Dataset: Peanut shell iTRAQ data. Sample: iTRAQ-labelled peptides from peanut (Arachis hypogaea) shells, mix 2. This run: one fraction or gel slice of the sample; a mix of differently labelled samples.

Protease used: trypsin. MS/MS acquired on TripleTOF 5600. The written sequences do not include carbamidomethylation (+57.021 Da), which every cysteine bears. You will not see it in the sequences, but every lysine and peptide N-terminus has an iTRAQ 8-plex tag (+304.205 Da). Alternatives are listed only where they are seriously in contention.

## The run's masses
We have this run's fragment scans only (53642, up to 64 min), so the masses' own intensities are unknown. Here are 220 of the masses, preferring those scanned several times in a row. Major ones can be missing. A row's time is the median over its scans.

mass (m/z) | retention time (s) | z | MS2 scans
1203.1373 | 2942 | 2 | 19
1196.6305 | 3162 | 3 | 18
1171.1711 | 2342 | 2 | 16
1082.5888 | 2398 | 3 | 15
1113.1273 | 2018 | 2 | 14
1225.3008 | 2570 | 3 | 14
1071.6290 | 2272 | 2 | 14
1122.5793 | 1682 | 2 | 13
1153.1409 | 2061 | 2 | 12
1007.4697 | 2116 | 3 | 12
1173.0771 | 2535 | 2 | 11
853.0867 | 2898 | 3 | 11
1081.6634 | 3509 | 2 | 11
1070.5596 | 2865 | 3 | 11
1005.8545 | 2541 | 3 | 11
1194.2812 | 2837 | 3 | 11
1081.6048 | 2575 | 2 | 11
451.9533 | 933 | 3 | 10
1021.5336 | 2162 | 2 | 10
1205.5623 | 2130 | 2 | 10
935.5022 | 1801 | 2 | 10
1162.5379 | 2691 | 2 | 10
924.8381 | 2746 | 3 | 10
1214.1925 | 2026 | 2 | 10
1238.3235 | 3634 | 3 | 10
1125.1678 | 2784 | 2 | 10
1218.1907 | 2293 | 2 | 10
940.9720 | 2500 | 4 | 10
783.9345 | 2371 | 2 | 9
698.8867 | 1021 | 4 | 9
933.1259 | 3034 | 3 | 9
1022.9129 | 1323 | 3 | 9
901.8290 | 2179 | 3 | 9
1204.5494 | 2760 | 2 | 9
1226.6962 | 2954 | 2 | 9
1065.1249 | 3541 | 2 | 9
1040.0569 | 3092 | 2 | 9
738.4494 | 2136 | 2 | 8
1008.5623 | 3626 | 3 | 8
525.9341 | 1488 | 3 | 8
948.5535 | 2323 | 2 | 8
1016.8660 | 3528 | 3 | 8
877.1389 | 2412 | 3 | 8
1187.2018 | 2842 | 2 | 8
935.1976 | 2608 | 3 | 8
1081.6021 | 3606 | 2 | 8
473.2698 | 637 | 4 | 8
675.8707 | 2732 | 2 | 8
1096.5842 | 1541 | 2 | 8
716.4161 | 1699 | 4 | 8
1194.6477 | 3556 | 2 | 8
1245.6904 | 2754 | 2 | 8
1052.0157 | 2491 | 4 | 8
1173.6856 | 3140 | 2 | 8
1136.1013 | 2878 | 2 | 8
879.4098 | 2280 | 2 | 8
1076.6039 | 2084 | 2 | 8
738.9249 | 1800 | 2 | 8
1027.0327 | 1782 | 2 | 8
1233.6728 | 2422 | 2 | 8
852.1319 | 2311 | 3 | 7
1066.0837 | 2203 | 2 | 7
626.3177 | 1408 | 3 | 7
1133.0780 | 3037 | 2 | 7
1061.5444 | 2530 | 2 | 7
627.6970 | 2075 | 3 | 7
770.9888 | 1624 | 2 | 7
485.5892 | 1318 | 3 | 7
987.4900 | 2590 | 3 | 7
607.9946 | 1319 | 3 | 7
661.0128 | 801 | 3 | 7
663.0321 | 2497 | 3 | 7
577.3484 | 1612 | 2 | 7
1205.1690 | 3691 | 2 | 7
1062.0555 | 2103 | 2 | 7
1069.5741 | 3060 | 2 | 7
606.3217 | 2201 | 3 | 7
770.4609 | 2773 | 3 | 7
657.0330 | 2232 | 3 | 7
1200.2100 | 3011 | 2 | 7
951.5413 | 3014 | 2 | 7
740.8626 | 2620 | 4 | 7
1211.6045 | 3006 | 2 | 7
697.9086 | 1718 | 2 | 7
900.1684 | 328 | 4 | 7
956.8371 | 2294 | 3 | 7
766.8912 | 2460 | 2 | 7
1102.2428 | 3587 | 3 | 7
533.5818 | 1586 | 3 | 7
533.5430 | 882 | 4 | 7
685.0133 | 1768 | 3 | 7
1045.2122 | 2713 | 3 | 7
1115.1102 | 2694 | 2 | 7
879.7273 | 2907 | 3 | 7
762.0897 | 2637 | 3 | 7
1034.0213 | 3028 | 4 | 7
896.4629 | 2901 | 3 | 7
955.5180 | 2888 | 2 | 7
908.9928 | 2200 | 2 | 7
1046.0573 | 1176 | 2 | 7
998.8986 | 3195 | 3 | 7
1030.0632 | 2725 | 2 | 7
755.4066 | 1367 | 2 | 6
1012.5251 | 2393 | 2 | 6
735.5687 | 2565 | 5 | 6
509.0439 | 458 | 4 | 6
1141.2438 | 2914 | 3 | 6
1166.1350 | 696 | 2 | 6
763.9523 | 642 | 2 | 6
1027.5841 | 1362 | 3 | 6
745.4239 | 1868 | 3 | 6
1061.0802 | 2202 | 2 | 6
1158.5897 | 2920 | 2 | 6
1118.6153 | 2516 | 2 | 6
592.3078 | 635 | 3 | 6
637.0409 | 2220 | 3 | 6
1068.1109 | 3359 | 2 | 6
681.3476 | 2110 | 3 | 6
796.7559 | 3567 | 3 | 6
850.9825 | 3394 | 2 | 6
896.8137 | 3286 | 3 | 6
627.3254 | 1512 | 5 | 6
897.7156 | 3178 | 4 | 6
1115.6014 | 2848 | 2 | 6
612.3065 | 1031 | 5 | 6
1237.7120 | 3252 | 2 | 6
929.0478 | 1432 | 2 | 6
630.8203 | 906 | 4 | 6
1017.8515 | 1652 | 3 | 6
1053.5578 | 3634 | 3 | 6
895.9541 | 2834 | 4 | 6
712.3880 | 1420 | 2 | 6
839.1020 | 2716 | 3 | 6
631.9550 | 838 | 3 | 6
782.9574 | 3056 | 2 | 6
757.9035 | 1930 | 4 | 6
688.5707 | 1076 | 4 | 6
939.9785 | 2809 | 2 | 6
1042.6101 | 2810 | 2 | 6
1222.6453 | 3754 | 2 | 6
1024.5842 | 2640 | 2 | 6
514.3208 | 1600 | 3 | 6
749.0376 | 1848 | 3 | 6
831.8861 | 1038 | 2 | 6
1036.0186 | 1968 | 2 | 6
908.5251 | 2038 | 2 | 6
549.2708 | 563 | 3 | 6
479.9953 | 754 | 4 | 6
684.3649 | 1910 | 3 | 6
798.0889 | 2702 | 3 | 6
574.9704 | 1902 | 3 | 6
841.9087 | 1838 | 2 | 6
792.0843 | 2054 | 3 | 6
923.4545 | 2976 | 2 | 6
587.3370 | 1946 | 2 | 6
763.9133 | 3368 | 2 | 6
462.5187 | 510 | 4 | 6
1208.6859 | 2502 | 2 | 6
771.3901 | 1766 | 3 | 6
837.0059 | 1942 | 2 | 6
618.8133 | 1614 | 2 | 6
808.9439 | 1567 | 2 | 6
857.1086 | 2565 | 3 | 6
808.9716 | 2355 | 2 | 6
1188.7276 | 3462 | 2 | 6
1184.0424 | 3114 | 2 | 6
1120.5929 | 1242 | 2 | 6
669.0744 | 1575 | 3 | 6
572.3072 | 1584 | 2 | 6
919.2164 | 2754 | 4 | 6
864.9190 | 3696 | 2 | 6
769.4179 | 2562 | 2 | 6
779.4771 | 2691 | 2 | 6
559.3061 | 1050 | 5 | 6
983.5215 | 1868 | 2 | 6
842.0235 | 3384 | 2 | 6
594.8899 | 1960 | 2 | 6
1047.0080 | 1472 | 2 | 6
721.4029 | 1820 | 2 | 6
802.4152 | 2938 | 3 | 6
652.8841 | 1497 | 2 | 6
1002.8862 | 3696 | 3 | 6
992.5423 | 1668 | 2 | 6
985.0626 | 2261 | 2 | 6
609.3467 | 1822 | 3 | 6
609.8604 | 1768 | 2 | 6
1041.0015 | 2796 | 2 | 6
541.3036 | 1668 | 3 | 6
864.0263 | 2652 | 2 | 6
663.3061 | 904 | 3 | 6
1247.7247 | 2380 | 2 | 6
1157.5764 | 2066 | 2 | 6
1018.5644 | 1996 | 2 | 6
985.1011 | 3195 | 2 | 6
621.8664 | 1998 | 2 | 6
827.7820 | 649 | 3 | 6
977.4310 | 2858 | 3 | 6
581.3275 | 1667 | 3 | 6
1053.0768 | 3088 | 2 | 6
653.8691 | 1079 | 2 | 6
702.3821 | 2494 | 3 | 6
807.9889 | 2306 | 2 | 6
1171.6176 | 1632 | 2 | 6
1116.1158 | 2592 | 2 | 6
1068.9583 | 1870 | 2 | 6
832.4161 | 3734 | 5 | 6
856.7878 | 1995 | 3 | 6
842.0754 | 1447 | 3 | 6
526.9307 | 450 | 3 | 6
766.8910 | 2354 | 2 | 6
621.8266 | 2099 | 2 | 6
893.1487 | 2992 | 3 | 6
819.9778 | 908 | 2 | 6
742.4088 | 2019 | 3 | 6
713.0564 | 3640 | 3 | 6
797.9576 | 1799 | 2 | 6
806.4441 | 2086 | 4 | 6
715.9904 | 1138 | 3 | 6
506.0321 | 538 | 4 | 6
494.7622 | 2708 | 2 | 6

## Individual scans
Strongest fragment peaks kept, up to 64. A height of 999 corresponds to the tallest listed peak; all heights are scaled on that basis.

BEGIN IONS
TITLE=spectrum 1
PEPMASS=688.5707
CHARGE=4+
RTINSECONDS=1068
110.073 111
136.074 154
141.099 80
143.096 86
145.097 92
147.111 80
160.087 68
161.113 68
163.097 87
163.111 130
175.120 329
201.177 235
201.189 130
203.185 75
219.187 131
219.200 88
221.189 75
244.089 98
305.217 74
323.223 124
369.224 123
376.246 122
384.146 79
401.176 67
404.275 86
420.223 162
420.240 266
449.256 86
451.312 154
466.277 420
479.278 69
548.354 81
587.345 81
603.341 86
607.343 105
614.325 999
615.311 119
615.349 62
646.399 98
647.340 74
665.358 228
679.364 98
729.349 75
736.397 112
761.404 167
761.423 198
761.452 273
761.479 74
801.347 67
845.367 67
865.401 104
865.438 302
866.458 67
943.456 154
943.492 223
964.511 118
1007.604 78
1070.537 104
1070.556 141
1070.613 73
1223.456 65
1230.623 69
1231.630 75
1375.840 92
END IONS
Match: SSWAEVVSGDQDQDPQDHPPPR
Confidence: 99%
Peak labels: 466.277 = y4, 175.120 = y1, 865.438 = b5, 665.358 = b3, 943.492 = y8, 369.224 = y3, 964.511 = b6, 736.397 = b4, 110.073 = imm. H, 603.341 = y5, 449.256 = y4-NH3, 647.340 = b3-H2O, 479.278 = b2, 801.347 = y14(2+)

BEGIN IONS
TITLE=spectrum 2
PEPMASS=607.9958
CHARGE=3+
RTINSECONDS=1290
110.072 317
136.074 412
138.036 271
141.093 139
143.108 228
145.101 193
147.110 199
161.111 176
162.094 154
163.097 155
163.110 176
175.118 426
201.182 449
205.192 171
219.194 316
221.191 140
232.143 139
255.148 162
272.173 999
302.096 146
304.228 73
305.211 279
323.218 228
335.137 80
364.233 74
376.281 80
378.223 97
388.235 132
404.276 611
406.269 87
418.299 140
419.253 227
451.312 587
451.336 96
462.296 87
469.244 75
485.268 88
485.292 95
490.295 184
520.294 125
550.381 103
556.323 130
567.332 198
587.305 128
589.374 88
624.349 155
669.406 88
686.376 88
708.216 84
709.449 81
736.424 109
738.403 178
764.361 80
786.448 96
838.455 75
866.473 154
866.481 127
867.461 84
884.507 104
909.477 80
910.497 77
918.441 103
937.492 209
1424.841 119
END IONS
Match: NAVFGDSSALAPGGVR
Confidence: 90%
Peak labels: 175.118 = y1, 305.211 = intact tag, 419.253 = b1, 490.295 = b2, 388.235 = y4, 556.323 = y6, 736.424 = b4, 485.292 = y5, 669.406 = y7, 462.296 = a2

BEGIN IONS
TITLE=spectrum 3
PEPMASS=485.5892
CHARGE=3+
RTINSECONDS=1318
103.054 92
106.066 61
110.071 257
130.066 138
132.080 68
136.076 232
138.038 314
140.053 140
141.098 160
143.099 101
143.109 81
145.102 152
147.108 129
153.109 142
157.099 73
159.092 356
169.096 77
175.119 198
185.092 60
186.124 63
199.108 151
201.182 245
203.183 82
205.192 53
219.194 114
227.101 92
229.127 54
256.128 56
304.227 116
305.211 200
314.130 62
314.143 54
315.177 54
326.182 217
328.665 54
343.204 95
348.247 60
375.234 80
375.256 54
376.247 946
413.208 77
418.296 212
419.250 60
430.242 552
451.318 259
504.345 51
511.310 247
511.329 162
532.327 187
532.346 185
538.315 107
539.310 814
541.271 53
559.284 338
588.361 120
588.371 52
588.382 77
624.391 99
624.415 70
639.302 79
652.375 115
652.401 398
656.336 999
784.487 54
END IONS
Match: AYLFPESPAR
Confidence: 99%
Peak labels: 656.336 = y6, 376.247 = b1, 539.310 = b2, 430.242 = y4, 652.401 = b3, 559.284 = y5, 511.310 = a2, 136.076 = imm. Y, 326.182 = y3-NH3, 305.211 = intact tag, 175.119 = y1, 199.108 = internal PE-CO, 624.391 = a3, 343.204 = y3, 227.101 = internal PE, 639.302 = y6-NH3, 413.208 = y4-NH3, 169.096 = internal PA, 185.092 = internal SP, 256.128 = internal SPA, 229.127 = y2-NH3, 328.665 = y6(2+), 541.271 = y5-H2O

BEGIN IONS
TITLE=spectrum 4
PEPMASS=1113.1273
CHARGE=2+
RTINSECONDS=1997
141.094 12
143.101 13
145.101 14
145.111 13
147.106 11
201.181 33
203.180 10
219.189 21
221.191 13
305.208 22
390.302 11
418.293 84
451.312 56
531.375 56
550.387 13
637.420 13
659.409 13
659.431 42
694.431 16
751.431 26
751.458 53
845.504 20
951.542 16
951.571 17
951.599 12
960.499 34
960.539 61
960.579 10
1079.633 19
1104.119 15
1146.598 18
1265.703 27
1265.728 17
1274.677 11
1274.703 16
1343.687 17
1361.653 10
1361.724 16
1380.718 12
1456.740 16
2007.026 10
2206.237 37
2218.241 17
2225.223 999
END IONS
Match: LLQGEDWQSIGGSVK
Confidence: 99%
Peak labels: 2225.223 = p, 418.293 = b1, 960.539 = b6, 451.312 = y1, 531.375 = b2, 751.458 = y5, 659.431 = b3, 1265.703 = y9, 845.504 = b5, 1079.633 = y8, 1146.598 = b7, 1343.687 = b9-H2O, 951.571 = y7, 694.431 = y4, 1361.724 = b9, 1456.740 = b10-H2O, 1104.119 = p-H2O(2+), 637.420 = y3, 550.387 = y2, 1380.718 = y10, 390.302 = a1, 1274.677 = b8

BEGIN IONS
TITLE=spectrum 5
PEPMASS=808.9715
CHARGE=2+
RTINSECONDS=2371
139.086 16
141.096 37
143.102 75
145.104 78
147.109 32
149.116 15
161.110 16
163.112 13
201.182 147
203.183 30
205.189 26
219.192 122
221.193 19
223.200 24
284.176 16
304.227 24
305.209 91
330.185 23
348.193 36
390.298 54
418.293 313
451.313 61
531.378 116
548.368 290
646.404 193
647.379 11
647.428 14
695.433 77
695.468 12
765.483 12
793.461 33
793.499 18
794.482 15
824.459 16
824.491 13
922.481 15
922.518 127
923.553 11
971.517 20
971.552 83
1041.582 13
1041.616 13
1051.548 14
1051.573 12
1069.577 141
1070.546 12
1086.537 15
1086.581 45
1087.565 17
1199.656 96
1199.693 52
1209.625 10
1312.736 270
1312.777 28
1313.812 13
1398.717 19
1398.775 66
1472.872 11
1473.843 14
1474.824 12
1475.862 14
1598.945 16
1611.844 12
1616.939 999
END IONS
Match: IIDFEFPK
Confidence: 99%
Peak labels: 1616.939 = p, 418.293 = b1, 548.368 = y2, 646.404 = b3, 1069.577 = b6, 922.518 = b5, 531.378 = b2, 1199.656 = y7, 305.209 = intact tag, 971.552 = y5, 695.433 = y3, 451.313 = y1, 390.298 = a1, 1086.581 = y6, 793.461 = b4, 1041.582 = a6, 824.491 = y4, 1051.573 = b6-H2O

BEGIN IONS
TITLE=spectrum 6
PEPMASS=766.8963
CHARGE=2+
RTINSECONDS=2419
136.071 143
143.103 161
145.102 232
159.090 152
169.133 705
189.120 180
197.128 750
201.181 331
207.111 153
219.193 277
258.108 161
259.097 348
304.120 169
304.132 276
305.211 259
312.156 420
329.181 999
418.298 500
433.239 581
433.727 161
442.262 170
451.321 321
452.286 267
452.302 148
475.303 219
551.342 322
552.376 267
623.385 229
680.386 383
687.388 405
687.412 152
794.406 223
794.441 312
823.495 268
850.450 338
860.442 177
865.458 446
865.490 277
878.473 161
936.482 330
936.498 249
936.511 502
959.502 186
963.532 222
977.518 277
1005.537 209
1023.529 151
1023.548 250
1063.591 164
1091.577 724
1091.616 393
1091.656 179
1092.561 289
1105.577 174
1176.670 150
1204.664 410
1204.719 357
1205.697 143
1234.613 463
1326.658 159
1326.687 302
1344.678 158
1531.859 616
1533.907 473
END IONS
Match: FVENAASSFSVA
Confidence: 99%
Peak labels: 936.511 = b6, 865.458 = b5, 680.386 = b3, 551.342 = b2, 794.441 = b4, 1092.561 = b8-H2O, 452.286 = b1, 305.211 = intact tag, 1023.548 = b7, 1005.537 = b7-H2O, 189.120 = y2, 1326.658 = b10-H2O, 1344.678 = b10

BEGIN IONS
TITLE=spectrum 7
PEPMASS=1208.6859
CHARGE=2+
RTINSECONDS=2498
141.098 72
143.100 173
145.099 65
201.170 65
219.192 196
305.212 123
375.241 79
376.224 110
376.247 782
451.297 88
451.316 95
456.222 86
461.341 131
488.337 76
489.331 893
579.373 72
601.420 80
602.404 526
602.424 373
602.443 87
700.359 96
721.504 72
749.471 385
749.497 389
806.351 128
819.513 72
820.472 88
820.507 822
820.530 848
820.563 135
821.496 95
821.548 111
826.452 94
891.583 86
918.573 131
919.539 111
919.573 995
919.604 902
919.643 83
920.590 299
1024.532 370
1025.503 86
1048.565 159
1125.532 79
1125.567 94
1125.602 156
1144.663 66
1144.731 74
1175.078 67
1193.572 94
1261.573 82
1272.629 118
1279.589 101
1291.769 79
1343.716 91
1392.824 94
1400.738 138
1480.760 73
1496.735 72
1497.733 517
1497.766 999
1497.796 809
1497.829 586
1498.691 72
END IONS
Match: AILFAVPGAFTPTCSQK
Confidence: 99%
Peak labels: 1497.766 = y11, 919.604 = b6, 489.331 = b2, 820.530 = b5, 376.247 = b1, 749.497 = b4, 602.424 = b3, 1024.532 = y6, 1125.602 = y7, 1400.738 = y10, 461.341 = a2, 305.212 = intact tag, 451.316 = y1, 826.452 = y4, 1392.824 = b11, 1343.716 = y9, 1291.769 = b10, 1144.731 = b9, 1480.760 = y11-NH3, 579.373 = y2

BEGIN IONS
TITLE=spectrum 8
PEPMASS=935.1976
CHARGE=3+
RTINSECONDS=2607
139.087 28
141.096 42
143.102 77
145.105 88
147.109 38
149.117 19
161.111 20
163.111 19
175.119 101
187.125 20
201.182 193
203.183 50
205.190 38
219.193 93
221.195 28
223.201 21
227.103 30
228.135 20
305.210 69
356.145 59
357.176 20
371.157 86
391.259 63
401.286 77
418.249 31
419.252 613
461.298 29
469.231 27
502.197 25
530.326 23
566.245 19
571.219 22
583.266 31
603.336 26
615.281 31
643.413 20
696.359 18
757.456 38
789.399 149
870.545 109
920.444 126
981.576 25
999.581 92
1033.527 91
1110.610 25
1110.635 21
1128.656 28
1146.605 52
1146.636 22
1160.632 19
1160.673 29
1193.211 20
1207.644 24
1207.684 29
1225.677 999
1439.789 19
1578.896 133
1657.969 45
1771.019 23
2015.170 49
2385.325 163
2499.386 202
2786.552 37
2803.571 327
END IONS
Match: NPSADMLLKPEELNLELIR
Confidence: 99%
Peak labels: 1225.677 = y10, 419.252 = b1, 2803.571 = p, 2499.386 = b17-NH3, 2385.325 = y18, 789.399 = b5, 1578.896 = b9, 920.444 = b6, 870.545 = y7, 175.119 = y1, 999.581 = y8, 1033.527 = b7, 371.157 = internal PSAD, 401.286 = y3, 305.210 = intact tag, 391.259 = a1, 356.145 = internal PEE, 1146.605 = b8, 2015.170 = y14, 1657.969 = y11, 757.456 = y6, 583.266 = internal PEELN, 615.281 = internal PSADML, 227.103 = internal PE, 1207.684 = y10-H2O, 469.231 = internal PEEL, 603.336 = b3, 1110.610 = y9-H2O, 502.197 = internal PSADM, 981.576 = y8-H2O, 530.326 = y4, 228.135 = internal LN, 643.413 = y5, 357.176 = internal ELN

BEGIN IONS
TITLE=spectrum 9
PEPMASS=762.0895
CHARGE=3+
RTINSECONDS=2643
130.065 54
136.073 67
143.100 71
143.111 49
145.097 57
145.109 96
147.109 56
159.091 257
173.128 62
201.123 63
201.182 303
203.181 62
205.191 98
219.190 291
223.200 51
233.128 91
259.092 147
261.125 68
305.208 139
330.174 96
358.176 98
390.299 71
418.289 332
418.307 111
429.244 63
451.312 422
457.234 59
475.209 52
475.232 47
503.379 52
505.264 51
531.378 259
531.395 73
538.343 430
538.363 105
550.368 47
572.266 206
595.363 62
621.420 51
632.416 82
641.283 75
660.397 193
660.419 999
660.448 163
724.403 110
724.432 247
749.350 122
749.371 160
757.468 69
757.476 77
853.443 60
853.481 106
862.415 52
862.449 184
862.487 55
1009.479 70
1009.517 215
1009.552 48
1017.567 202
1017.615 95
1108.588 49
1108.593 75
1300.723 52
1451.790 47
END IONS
Match: LLEPPYVDSLEWSK
Confidence: 50%
Lower-ranked matches: LLEPPYVDSIEWSK 50%
Peak labels (top candidate): 660.419 = b3, 538.343 = y2, 451.312 = y1, 418.289 = b1, 531.378 = b2, 159.091 = imm. W, 724.432 = y3, 572.266 = internal PPYVD, 1017.567 = b6, 305.208 = intact tag, 853.481 = y4, 358.176 = internal PPY, 632.416 = a3, 757.476 = b4, 390.299 = a1, 136.073 = imm. Y, 201.123 = internal SL, 173.128 = internal SL-CO, 503.379 = a2, 1300.723 = b9-H2O
Probable co-eluting peptide: NTNDIFVVLESGAAVK/3 at m/z 762.43, with 621.420 = y3, 749.371 = b4, 862.449 = b5, 1009.517 = b6, 1108.588 = b7

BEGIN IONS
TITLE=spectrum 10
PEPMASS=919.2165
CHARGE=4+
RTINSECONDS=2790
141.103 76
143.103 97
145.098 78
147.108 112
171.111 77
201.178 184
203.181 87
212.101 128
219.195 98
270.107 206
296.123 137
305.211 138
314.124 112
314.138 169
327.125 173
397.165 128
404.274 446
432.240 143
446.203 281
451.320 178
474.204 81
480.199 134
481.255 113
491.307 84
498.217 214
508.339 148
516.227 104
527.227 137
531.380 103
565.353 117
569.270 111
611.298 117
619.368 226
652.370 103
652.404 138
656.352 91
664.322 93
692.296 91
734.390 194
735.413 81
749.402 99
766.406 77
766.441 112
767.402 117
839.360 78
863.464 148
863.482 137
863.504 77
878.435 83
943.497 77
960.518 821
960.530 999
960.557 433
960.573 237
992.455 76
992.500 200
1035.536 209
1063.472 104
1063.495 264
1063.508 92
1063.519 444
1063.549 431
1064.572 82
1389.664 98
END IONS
Match: VSQN[Deamidated]GSNAPGDGFAFFIAPTDTTIPPNSGGK
Confidence: 98%
Peak labels: 960.530 = y7, 960.518 = y16(2+), 404.274 = b1, 1063.519 = b8, 619.368 = b3, 1035.536 = a8, 270.107 = internal PGD, 992.500 = b7, 734.390 = b4, 451.320 = y1, 327.125 = internal PGDG, 508.339 = y2, 432.240 = y6(2+), 305.211 = intact tag, 652.404 = y4, 863.482 = y6, 212.101 = internal PN, 565.353 = y3, 766.441 = y5, 516.227 = internal PTDTT, 749.402 = y5-NH3, 1389.664 = b12, 491.307 = b2, 878.435 = b6, 943.497 = y7-NH3

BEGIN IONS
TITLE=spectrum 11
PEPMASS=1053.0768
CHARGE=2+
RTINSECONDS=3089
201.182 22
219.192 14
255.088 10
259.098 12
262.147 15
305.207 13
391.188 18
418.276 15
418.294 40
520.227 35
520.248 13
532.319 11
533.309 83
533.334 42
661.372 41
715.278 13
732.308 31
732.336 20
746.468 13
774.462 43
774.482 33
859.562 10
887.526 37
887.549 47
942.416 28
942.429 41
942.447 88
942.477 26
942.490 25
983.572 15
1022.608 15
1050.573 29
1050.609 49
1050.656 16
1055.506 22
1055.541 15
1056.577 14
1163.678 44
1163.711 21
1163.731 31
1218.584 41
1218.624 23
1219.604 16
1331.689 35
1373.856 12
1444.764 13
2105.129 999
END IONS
Match: LDQLIYIPLPDEESR
Confidence: 99%
Peak labels: 2105.129 = p, 942.447 = y8, 1050.609 = b6, 887.549 = b5, 774.462 = b4, 661.372 = b3, 1218.584 = y10, 418.294 = b1, 520.227 = y4, 1331.689 = y11, 732.308 = y6, 1163.711 = b7, 391.188 = y3, 262.147 = y2, 1055.541 = y9, 1022.608 = a6, 1444.764 = y12, 715.278 = y6-NH3, 746.468 = a4, 1373.856 = b9

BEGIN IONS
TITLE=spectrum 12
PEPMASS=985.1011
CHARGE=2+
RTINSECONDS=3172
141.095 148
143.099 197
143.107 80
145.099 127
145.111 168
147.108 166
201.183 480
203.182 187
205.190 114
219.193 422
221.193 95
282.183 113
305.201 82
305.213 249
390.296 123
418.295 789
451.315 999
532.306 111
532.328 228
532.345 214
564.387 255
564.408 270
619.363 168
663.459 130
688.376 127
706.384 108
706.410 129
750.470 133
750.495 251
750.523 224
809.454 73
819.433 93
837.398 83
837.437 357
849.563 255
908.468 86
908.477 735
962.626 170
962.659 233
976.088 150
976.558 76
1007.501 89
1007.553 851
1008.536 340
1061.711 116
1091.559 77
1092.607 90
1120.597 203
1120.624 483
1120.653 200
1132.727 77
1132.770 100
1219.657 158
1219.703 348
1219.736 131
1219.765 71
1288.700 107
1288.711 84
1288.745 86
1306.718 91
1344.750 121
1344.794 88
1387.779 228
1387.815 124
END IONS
Match: INSSMAVLVSVLK
Confidence: 99%
Peak labels: 451.315 = y1, 1007.553 = b7, 418.295 = b1, 908.477 = b6, 1120.624 = b8, 837.437 = b5, 1219.703 = b9, 564.408 = y2, 849.563 = y5, 750.495 = y4, 305.213 = intact tag, 962.659 = y6, 1387.779 = b11-H2O, 532.345 = b2, 619.363 = b3, 976.088 = p-H2O(2+), 663.459 = y3, 706.410 = b4, 688.376 = b4-H2O, 390.296 = a1, 1061.711 = y7, 1132.770 = y8, 819.433 = b5-H2O, 1306.718 = b10, 1288.711 = b10-H2O

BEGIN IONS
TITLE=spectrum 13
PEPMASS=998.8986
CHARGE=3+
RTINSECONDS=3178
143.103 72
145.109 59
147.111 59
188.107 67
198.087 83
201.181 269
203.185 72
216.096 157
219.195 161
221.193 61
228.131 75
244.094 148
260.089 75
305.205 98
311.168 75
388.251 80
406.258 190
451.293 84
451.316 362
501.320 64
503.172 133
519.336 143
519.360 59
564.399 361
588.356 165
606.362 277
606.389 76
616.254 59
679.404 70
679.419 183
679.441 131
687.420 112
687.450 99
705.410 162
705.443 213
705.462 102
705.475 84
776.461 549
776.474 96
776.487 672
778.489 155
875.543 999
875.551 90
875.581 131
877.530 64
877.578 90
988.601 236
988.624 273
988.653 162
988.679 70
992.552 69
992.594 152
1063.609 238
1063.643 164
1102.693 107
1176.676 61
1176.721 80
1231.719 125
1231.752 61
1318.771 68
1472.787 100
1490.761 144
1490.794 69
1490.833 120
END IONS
Match: TLSVAVINESGDINTIADVVDLK
Confidence: 99%
Peak labels: 776.487 = b5, 451.316 = y1, 564.399 = y2, 988.624 = b7, 705.443 = b4, 406.258 = b1, 679.419 = y3, 588.356 = b3-H2O, 1063.643 = y7, 778.489 = y4, 992.594 = y6, 519.336 = b2, 1231.719 = b9, 1102.693 = b8, 1472.787 = b12-H2O, 877.578 = y5, 875.551 = b6, 1176.721 = y8, 260.089 = internal SGD, 1490.794 = b12, 1318.771 = b10

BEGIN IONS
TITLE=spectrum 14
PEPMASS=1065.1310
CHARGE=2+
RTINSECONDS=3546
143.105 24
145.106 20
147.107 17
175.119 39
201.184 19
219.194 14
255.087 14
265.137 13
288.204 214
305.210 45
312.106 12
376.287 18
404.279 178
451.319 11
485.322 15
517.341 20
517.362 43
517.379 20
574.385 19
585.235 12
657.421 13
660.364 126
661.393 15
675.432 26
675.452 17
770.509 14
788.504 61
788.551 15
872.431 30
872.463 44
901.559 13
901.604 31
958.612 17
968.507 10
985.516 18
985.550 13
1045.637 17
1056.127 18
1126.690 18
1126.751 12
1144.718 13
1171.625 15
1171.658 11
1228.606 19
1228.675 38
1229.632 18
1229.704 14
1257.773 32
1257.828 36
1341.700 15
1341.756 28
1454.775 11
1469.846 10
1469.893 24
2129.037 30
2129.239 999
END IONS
Match: VIGTLLGSVLPDGTVDIR
Confidence: 99%
Peak labels: 2129.239 = p, 288.204 = y2, 404.279 = b1, 660.364 = y6, 788.504 = b5, 305.210 = intact tag, 872.463 = y8, 517.362 = b2, 175.119 = y1, 1228.675 = y12, 1257.828 = b10, 901.604 = b6, 1341.756 = y13, 675.432 = b4, 1469.893 = b12, 574.385 = b3, 985.516 = y9, 376.287 = a1, 1056.127 = p-H2O(2+), 1045.637 = b8, 958.612 = b7, 1171.625 = y11, 770.509 = b5-H2O, 657.421 = b4-H2O, 1144.718 = b9, 968.507 = y9-NH3

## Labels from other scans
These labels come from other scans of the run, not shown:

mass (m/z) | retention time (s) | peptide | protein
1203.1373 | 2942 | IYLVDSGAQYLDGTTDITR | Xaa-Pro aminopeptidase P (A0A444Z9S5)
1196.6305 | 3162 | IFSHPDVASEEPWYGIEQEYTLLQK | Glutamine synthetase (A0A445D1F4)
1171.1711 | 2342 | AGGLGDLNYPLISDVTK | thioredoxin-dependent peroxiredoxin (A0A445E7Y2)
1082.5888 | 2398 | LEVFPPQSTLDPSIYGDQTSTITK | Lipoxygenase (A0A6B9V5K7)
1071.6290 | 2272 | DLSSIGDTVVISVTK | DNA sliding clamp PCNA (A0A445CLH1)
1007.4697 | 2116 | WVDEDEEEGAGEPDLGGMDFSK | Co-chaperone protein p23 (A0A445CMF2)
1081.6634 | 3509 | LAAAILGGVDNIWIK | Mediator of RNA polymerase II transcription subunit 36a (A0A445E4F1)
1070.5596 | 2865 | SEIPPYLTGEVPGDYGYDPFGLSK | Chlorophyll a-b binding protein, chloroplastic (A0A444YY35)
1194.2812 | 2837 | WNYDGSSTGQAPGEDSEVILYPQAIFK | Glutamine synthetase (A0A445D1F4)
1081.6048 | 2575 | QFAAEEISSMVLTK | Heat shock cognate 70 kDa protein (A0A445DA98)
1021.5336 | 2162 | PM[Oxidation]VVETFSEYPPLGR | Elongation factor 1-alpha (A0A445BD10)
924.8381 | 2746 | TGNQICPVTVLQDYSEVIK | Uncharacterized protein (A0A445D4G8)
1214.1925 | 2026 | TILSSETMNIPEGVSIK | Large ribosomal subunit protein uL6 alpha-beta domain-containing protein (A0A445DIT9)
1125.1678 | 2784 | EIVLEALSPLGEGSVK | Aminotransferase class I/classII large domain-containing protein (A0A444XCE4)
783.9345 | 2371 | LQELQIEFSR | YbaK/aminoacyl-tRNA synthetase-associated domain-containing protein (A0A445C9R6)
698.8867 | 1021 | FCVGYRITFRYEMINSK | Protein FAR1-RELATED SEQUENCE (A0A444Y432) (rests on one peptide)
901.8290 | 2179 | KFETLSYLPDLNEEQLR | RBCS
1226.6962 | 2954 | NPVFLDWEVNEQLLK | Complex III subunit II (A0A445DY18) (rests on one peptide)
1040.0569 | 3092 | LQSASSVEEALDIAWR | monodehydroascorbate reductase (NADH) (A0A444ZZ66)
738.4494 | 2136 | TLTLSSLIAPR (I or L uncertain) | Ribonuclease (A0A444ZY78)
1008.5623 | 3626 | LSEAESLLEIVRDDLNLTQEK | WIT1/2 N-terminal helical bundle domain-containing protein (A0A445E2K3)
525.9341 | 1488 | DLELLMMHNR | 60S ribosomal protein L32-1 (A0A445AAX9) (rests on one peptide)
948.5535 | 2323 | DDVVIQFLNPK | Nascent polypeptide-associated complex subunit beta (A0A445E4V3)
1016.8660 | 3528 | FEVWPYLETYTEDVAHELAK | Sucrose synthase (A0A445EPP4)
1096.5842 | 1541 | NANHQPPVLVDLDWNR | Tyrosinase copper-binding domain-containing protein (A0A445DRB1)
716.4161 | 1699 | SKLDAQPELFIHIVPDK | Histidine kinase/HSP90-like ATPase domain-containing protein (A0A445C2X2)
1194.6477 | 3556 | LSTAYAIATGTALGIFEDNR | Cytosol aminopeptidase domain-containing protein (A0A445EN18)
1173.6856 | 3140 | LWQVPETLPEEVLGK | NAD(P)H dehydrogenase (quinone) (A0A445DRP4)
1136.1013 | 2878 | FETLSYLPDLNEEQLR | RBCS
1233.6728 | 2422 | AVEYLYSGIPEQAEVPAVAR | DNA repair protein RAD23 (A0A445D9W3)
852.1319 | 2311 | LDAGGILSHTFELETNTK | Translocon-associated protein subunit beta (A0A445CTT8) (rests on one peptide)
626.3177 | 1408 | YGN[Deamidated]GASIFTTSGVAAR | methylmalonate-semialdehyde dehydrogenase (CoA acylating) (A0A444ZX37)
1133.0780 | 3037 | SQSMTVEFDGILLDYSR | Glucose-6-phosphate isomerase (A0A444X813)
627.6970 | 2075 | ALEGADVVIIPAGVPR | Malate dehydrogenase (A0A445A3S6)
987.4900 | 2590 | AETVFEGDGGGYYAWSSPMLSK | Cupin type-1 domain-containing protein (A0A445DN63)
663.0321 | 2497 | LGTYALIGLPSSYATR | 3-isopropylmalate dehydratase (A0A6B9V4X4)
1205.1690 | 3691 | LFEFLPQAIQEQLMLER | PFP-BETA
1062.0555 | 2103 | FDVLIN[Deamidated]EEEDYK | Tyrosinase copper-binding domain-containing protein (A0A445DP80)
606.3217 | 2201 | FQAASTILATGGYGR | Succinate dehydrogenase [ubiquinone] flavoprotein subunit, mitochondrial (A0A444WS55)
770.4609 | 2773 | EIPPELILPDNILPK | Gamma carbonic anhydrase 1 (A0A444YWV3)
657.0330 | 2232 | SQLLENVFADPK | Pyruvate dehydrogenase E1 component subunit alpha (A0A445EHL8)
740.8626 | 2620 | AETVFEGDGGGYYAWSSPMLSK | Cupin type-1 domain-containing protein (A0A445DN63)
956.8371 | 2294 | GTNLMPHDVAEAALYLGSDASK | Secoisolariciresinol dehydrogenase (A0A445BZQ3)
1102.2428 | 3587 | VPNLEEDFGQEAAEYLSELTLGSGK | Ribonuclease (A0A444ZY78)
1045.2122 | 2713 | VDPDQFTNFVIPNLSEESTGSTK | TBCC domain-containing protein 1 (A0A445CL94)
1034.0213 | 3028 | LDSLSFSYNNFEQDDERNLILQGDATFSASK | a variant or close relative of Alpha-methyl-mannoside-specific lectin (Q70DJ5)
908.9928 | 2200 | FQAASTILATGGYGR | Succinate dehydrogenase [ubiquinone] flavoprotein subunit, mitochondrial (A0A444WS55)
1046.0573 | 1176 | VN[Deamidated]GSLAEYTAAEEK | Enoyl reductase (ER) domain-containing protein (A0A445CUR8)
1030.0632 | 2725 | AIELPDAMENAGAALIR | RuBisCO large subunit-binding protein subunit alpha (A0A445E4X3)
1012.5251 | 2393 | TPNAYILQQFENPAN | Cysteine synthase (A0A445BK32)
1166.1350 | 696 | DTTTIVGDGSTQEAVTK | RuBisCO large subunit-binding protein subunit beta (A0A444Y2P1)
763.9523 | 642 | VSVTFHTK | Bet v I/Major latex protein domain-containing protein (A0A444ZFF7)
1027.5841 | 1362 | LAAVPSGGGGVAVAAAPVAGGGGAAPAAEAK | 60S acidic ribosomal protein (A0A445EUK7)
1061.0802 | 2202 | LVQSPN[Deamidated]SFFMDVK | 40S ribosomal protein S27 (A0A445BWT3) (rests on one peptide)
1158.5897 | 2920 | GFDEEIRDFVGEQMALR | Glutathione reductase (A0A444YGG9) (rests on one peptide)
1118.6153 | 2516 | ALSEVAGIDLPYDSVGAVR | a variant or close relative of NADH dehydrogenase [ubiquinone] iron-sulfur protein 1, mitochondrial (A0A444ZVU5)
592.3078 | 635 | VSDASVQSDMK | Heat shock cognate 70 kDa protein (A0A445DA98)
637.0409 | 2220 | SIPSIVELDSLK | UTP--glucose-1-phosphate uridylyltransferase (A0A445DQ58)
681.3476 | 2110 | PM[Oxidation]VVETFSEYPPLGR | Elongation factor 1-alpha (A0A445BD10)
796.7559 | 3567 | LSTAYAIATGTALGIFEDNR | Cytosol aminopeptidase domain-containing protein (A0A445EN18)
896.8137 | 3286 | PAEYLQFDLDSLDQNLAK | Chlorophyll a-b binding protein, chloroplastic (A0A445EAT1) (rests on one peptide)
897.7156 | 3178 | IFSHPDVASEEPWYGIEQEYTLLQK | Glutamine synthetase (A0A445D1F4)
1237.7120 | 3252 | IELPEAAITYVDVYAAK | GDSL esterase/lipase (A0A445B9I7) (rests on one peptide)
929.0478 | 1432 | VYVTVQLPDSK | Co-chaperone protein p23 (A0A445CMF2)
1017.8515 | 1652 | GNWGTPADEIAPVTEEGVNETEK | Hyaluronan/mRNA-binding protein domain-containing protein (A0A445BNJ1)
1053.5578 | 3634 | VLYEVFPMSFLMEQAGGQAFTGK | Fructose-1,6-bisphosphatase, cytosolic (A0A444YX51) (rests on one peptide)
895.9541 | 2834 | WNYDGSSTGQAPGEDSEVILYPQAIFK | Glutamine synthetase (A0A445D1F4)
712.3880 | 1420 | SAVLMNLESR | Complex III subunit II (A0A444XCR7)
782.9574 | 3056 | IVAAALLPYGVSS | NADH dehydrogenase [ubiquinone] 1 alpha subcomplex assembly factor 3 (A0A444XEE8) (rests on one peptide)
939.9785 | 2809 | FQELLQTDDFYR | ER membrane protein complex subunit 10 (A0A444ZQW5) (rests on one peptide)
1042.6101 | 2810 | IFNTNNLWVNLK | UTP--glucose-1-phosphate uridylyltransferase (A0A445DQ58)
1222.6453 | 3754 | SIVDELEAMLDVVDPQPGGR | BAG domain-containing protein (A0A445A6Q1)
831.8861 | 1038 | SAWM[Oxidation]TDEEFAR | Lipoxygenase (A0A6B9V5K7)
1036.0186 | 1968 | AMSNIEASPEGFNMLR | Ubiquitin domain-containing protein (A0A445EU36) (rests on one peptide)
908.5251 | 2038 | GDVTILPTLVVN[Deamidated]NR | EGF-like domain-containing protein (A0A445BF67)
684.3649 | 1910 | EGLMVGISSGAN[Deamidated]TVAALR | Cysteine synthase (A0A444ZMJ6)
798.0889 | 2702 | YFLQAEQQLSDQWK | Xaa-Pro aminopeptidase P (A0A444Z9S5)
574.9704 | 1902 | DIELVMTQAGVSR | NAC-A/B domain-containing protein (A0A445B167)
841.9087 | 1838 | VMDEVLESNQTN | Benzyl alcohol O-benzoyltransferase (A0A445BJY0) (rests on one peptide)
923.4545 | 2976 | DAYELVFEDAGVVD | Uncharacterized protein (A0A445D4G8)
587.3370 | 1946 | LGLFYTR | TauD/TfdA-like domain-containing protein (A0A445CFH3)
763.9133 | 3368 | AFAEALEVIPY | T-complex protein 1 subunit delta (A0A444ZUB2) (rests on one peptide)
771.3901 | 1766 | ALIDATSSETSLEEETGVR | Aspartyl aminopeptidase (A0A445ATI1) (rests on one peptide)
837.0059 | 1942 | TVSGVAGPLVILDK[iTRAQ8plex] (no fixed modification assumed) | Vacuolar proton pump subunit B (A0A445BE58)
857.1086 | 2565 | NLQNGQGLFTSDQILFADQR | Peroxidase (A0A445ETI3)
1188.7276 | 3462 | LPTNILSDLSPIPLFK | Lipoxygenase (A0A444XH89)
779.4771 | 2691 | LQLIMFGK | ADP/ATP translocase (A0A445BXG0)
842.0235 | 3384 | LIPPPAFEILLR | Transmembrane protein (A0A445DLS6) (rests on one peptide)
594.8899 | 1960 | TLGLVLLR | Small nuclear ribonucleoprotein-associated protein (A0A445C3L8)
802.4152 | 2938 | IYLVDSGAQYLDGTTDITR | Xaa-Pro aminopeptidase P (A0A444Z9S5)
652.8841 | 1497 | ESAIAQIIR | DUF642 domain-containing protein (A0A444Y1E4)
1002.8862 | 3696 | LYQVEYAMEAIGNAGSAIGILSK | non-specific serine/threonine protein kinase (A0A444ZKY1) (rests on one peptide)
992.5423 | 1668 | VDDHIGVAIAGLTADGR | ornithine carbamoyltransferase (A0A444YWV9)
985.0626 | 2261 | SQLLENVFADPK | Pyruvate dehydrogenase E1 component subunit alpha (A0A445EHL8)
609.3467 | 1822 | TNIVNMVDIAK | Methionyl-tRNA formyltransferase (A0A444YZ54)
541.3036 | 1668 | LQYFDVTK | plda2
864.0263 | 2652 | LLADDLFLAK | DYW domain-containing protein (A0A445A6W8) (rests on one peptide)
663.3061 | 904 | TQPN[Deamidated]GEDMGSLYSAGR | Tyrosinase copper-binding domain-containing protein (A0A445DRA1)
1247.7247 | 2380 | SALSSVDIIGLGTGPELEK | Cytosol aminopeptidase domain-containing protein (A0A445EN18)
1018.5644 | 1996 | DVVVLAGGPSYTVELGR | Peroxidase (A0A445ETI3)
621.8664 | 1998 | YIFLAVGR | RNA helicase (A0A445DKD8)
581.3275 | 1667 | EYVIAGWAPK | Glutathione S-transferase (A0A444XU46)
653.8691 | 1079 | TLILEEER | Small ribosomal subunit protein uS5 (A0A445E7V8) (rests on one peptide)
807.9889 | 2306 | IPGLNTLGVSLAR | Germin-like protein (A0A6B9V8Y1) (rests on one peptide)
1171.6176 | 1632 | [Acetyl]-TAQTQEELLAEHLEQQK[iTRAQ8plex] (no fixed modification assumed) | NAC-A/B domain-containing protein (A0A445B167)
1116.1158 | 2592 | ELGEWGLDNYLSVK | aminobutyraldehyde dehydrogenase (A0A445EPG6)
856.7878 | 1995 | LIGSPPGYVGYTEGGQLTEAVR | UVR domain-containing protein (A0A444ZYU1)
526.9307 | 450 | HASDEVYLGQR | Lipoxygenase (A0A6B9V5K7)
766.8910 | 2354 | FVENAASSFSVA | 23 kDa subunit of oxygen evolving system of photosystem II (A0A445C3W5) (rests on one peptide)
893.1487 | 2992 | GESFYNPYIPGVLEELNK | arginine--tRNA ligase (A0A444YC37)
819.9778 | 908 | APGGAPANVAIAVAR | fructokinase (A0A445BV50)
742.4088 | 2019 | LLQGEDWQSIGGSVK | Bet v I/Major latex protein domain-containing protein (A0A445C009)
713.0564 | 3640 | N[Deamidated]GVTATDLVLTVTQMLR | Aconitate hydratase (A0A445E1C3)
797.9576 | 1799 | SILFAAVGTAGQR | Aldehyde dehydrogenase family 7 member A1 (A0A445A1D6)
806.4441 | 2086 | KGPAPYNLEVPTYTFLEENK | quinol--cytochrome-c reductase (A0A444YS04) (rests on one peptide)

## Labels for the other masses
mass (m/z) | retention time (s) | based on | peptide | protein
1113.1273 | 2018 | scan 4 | LLQGEDWQSIGGSVK | Bet v I/Major latex protein domain-containing protein (A0A445C009)
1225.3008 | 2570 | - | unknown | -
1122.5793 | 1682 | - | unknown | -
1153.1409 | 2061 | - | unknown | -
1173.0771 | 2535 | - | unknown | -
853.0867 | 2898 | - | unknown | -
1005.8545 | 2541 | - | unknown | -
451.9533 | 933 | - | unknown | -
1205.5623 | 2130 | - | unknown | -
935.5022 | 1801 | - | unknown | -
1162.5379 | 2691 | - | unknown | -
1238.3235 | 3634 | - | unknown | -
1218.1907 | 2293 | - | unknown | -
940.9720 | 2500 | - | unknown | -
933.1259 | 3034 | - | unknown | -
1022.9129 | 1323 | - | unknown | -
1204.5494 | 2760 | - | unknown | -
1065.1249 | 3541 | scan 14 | VIGTLLGSVLPDGTVDIR | Eukaryotic translation initiation factor 3 subunit F (A0A444X2Q0)
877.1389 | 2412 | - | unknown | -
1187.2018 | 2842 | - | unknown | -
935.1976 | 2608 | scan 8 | NPSADMLLKPEELNLELIR | fructokinase (A0A445BV50)
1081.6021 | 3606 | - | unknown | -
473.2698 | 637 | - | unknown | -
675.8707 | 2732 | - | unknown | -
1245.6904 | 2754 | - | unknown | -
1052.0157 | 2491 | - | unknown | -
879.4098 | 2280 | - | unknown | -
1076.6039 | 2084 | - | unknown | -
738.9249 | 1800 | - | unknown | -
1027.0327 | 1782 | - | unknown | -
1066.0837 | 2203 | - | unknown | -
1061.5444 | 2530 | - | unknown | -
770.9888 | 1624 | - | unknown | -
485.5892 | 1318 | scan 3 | AYLFPESPAR | monodehydroascorbate reductase (NADH) (A0A445E7N6)
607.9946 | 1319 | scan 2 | NAVFGDSSALAPGGVR | Serine hydroxymethyltransferase (A0A444ZRW6)
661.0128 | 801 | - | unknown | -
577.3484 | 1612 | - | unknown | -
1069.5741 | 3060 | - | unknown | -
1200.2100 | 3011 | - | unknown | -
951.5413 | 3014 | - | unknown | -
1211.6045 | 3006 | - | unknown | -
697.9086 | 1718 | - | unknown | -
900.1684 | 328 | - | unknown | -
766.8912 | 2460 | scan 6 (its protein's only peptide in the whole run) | FVENAASSFSVA | 23 kDa subunit of oxygen evolving system of photosystem II (A0A445C3W5) (rests on one peptide)
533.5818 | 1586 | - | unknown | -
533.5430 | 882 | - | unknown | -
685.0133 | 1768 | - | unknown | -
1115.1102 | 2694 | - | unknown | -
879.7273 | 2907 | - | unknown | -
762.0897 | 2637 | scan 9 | LLEPPYVDSLEWSK (I or L uncertain) | Probable 6-phosphogluconolactonase (A0A444XRV6)
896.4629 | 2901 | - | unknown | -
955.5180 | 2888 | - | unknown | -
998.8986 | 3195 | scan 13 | TLSVAVINESGDINTIADVVDLK | Galactose-binding lectin (A0A6B9VBU0)
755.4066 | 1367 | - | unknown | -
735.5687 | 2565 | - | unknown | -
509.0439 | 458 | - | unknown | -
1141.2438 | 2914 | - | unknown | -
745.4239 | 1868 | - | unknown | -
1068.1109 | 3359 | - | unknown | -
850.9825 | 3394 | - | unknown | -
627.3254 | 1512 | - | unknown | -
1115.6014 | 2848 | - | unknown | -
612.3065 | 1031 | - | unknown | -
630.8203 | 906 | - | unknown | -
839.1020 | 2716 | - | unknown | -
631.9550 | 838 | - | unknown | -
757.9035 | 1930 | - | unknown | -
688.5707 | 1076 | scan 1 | SSWAEVVSGDQDQDPQDHPPPR | EndoU domain-containing protein (A0A445ESH5)
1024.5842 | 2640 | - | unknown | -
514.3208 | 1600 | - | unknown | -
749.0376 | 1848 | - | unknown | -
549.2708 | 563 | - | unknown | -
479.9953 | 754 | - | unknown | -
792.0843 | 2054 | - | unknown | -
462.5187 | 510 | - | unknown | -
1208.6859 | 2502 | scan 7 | AILFAVPGAFTPTCSQK | Glutaredoxin-dependent peroxiredoxin (A0A444ZU75)
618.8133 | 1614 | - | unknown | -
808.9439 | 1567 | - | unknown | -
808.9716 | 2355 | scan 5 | IIDFEFPK | Tyrosinase copper-binding domain-containing protein (A0A445DRA1)
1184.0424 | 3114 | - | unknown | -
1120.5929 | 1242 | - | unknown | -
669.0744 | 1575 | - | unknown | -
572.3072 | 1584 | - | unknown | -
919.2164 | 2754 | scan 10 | VSQN[Deamidated]GSNAPGDGFAFFIAPTDTTIPPNSGGK | Legume lectin domain-containing protein (A0A445CGD5)
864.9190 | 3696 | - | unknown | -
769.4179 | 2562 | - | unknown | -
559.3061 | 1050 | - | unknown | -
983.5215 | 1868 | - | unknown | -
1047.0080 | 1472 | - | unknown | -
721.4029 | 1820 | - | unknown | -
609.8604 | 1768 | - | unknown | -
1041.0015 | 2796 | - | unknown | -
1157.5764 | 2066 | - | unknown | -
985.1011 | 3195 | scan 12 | INSSMAVLVSVLK | NAD-dependent epimerase/dehydratase domain-containing protein (A0A445EVS5)
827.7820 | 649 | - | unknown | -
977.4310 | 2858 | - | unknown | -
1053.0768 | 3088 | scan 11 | LDQLIYIPLPDEESR | a variant or close relative of Cell division cycle protein 48 (A0A445CRD7)
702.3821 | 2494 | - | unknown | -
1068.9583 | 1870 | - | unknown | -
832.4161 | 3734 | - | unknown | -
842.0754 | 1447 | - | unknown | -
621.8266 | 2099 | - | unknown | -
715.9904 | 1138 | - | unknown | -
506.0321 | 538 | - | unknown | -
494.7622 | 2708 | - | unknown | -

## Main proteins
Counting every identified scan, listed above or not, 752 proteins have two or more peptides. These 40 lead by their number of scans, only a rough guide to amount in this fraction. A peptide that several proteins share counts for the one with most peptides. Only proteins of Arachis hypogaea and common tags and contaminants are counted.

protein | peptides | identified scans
Alpha-methyl-mannoside-specific lectin (Q70DJ5) | 11 | 688
Legume lectin domain-containing protein (Ahy_A09g041438, A0A445BCR7) | 6 | 186
phosphopyruvate hydratase (Ahy_B06g082926, A0A444YP26) | 11 | 165
Lipoxygenase (DS421_19g647410, A0A6B9V5K7) | 23 | 111
Legume lectin domain-containing protein (Ahy_A09g041451, A0A445BCT0) | 12 | 94
Bet v I/Major latex protein domain-containing protein (Ahy_B04g070188, A0A444ZFF7) | 13 | 86
Heat shock cognate 70 kDa protein (Ahy_A04g017187, A0A445DA98) | 19 | 81
Malate dehydrogenase (Ahy_B03g066347, A0A445A3S6) | 7 | 79
Ribulose bisphosphate carboxylase large chain (Ahy_B02g059664, A0A445AH34) | 6 | 78
Lipoxygenase (Ahy_B09g095845, A0A444XH89) | 12 | 69
Glutamine synthetase (Ahy_A05g022752, A0A445D1F4) | 6 | 63
Catalase (Ahy_A08g037744, A0A445BRP0) | 13 | 48
fructokinase (Ahy_A08g039047, A0A445BV50) | 8 | 45
RuBisCO large subunit-binding protein subunit beta (Ahy_B08g091738, A0A444Y2P1) | 7 | 43
Legume lectin domain-containing protein (Ahy_A07g036498, A0A445CGD5) | 2 | 43
Xaa-Pro aminopeptidase P (Ahy_B05g079414, A0A444Z9S5) | 2 | 41
Alpha-1,4 glucan phosphorylase (Ahy_A10g047551, A0A445B2U3) | 8 | 40
Cytosol aminopeptidase domain-containing protein (Ahy_A01g001368, A0A445EN18) | 5 | 40
NAC-A/B domain-containing protein (Ahy_A10g046983, A0A445B167) | 7 | 38
Vacuolar proton pump subunit B (Ahy_A09g041904, A0A445BE58) | 11 | 36
Phosphoglycerate kinase (Ahy_B08g090732, A0A444Y0J8) | 8 | 36
Photosystem II D2 protein (DS421_19g655850, A0A6B9V8M8) | 4 | 34
Glyceraldehyde-3-phosphate dehydrogenase (Ahy_B08g088981, A0A444XWG6) | 13 | 32
NADH dehydrogenase [ubiquinone] iron-sulfur protein 1, mitochondrial (Ahy_B03g062966, A0A444ZVU5) | 8 | 32
Large ribosomal subunit protein uL6 alpha-beta domain-containing protein (Ahy_A04g020925, A0A445DIT9) | 4 | 32
ATP synthase subunit beta (Ahy_B09g099922, A0A444XW75) | 7 | 31
DNA sliding clamp PCNA (Ahy_A06g026732, A0A445CLH1) | 3 | 31
Aconitate hydratase (Ahy_A03g015651, A0A445E1C3) | 9 | 30
Co-chaperone protein p23 (Ahy_A06g027034, A0A445CMF2) | 2 | 30
5-methyltetrahydropteroyltriglutamate--homocysteine S-methyltransferase (Ahy_B06g084100, A0A444YR86) | 10 | 29
Uncharacterized protein (Ahy_A04g017076, A0A445D9V9) | 7 | 29
Small ribosomal subunit protein uS2 (Ahy_A10g051217, A0A445BC00) | 5 | 29
Bet v I/Major latex protein domain-containing protein (Ahy_A08g040489, A0A445C009) | 4 | 29
Tyrosinase copper-binding domain-containing protein (Ahy_A03g011634, A0A445DRA1) | 3 | 29
Galactose-binding lectin (DS421_19g665060, A0A6B9VBU0) | 2 | 28
ATP synthase subunit beta, chloroplastic (atpB, A0A191UJ49) | 11 | 27
E1 ubiquitin-activating enzyme (Ahy_A07g032472, A0A445C6Y4) | 10 | 27
Ribulose bisphosphate carboxylase/oxygenase activase, chloroplastic (Ahy_B02g060813, A0A445AJL0) | 9 | 27
2-oxoglutarate dehydrogenase, mitochondrial (Ahy_A04g017206, A0A445DAA8) | 6 | 27
Superoxide dismutase [Cu-Zn] (Ahy_A06g027455, A0A445CNQ2) | 2 | 27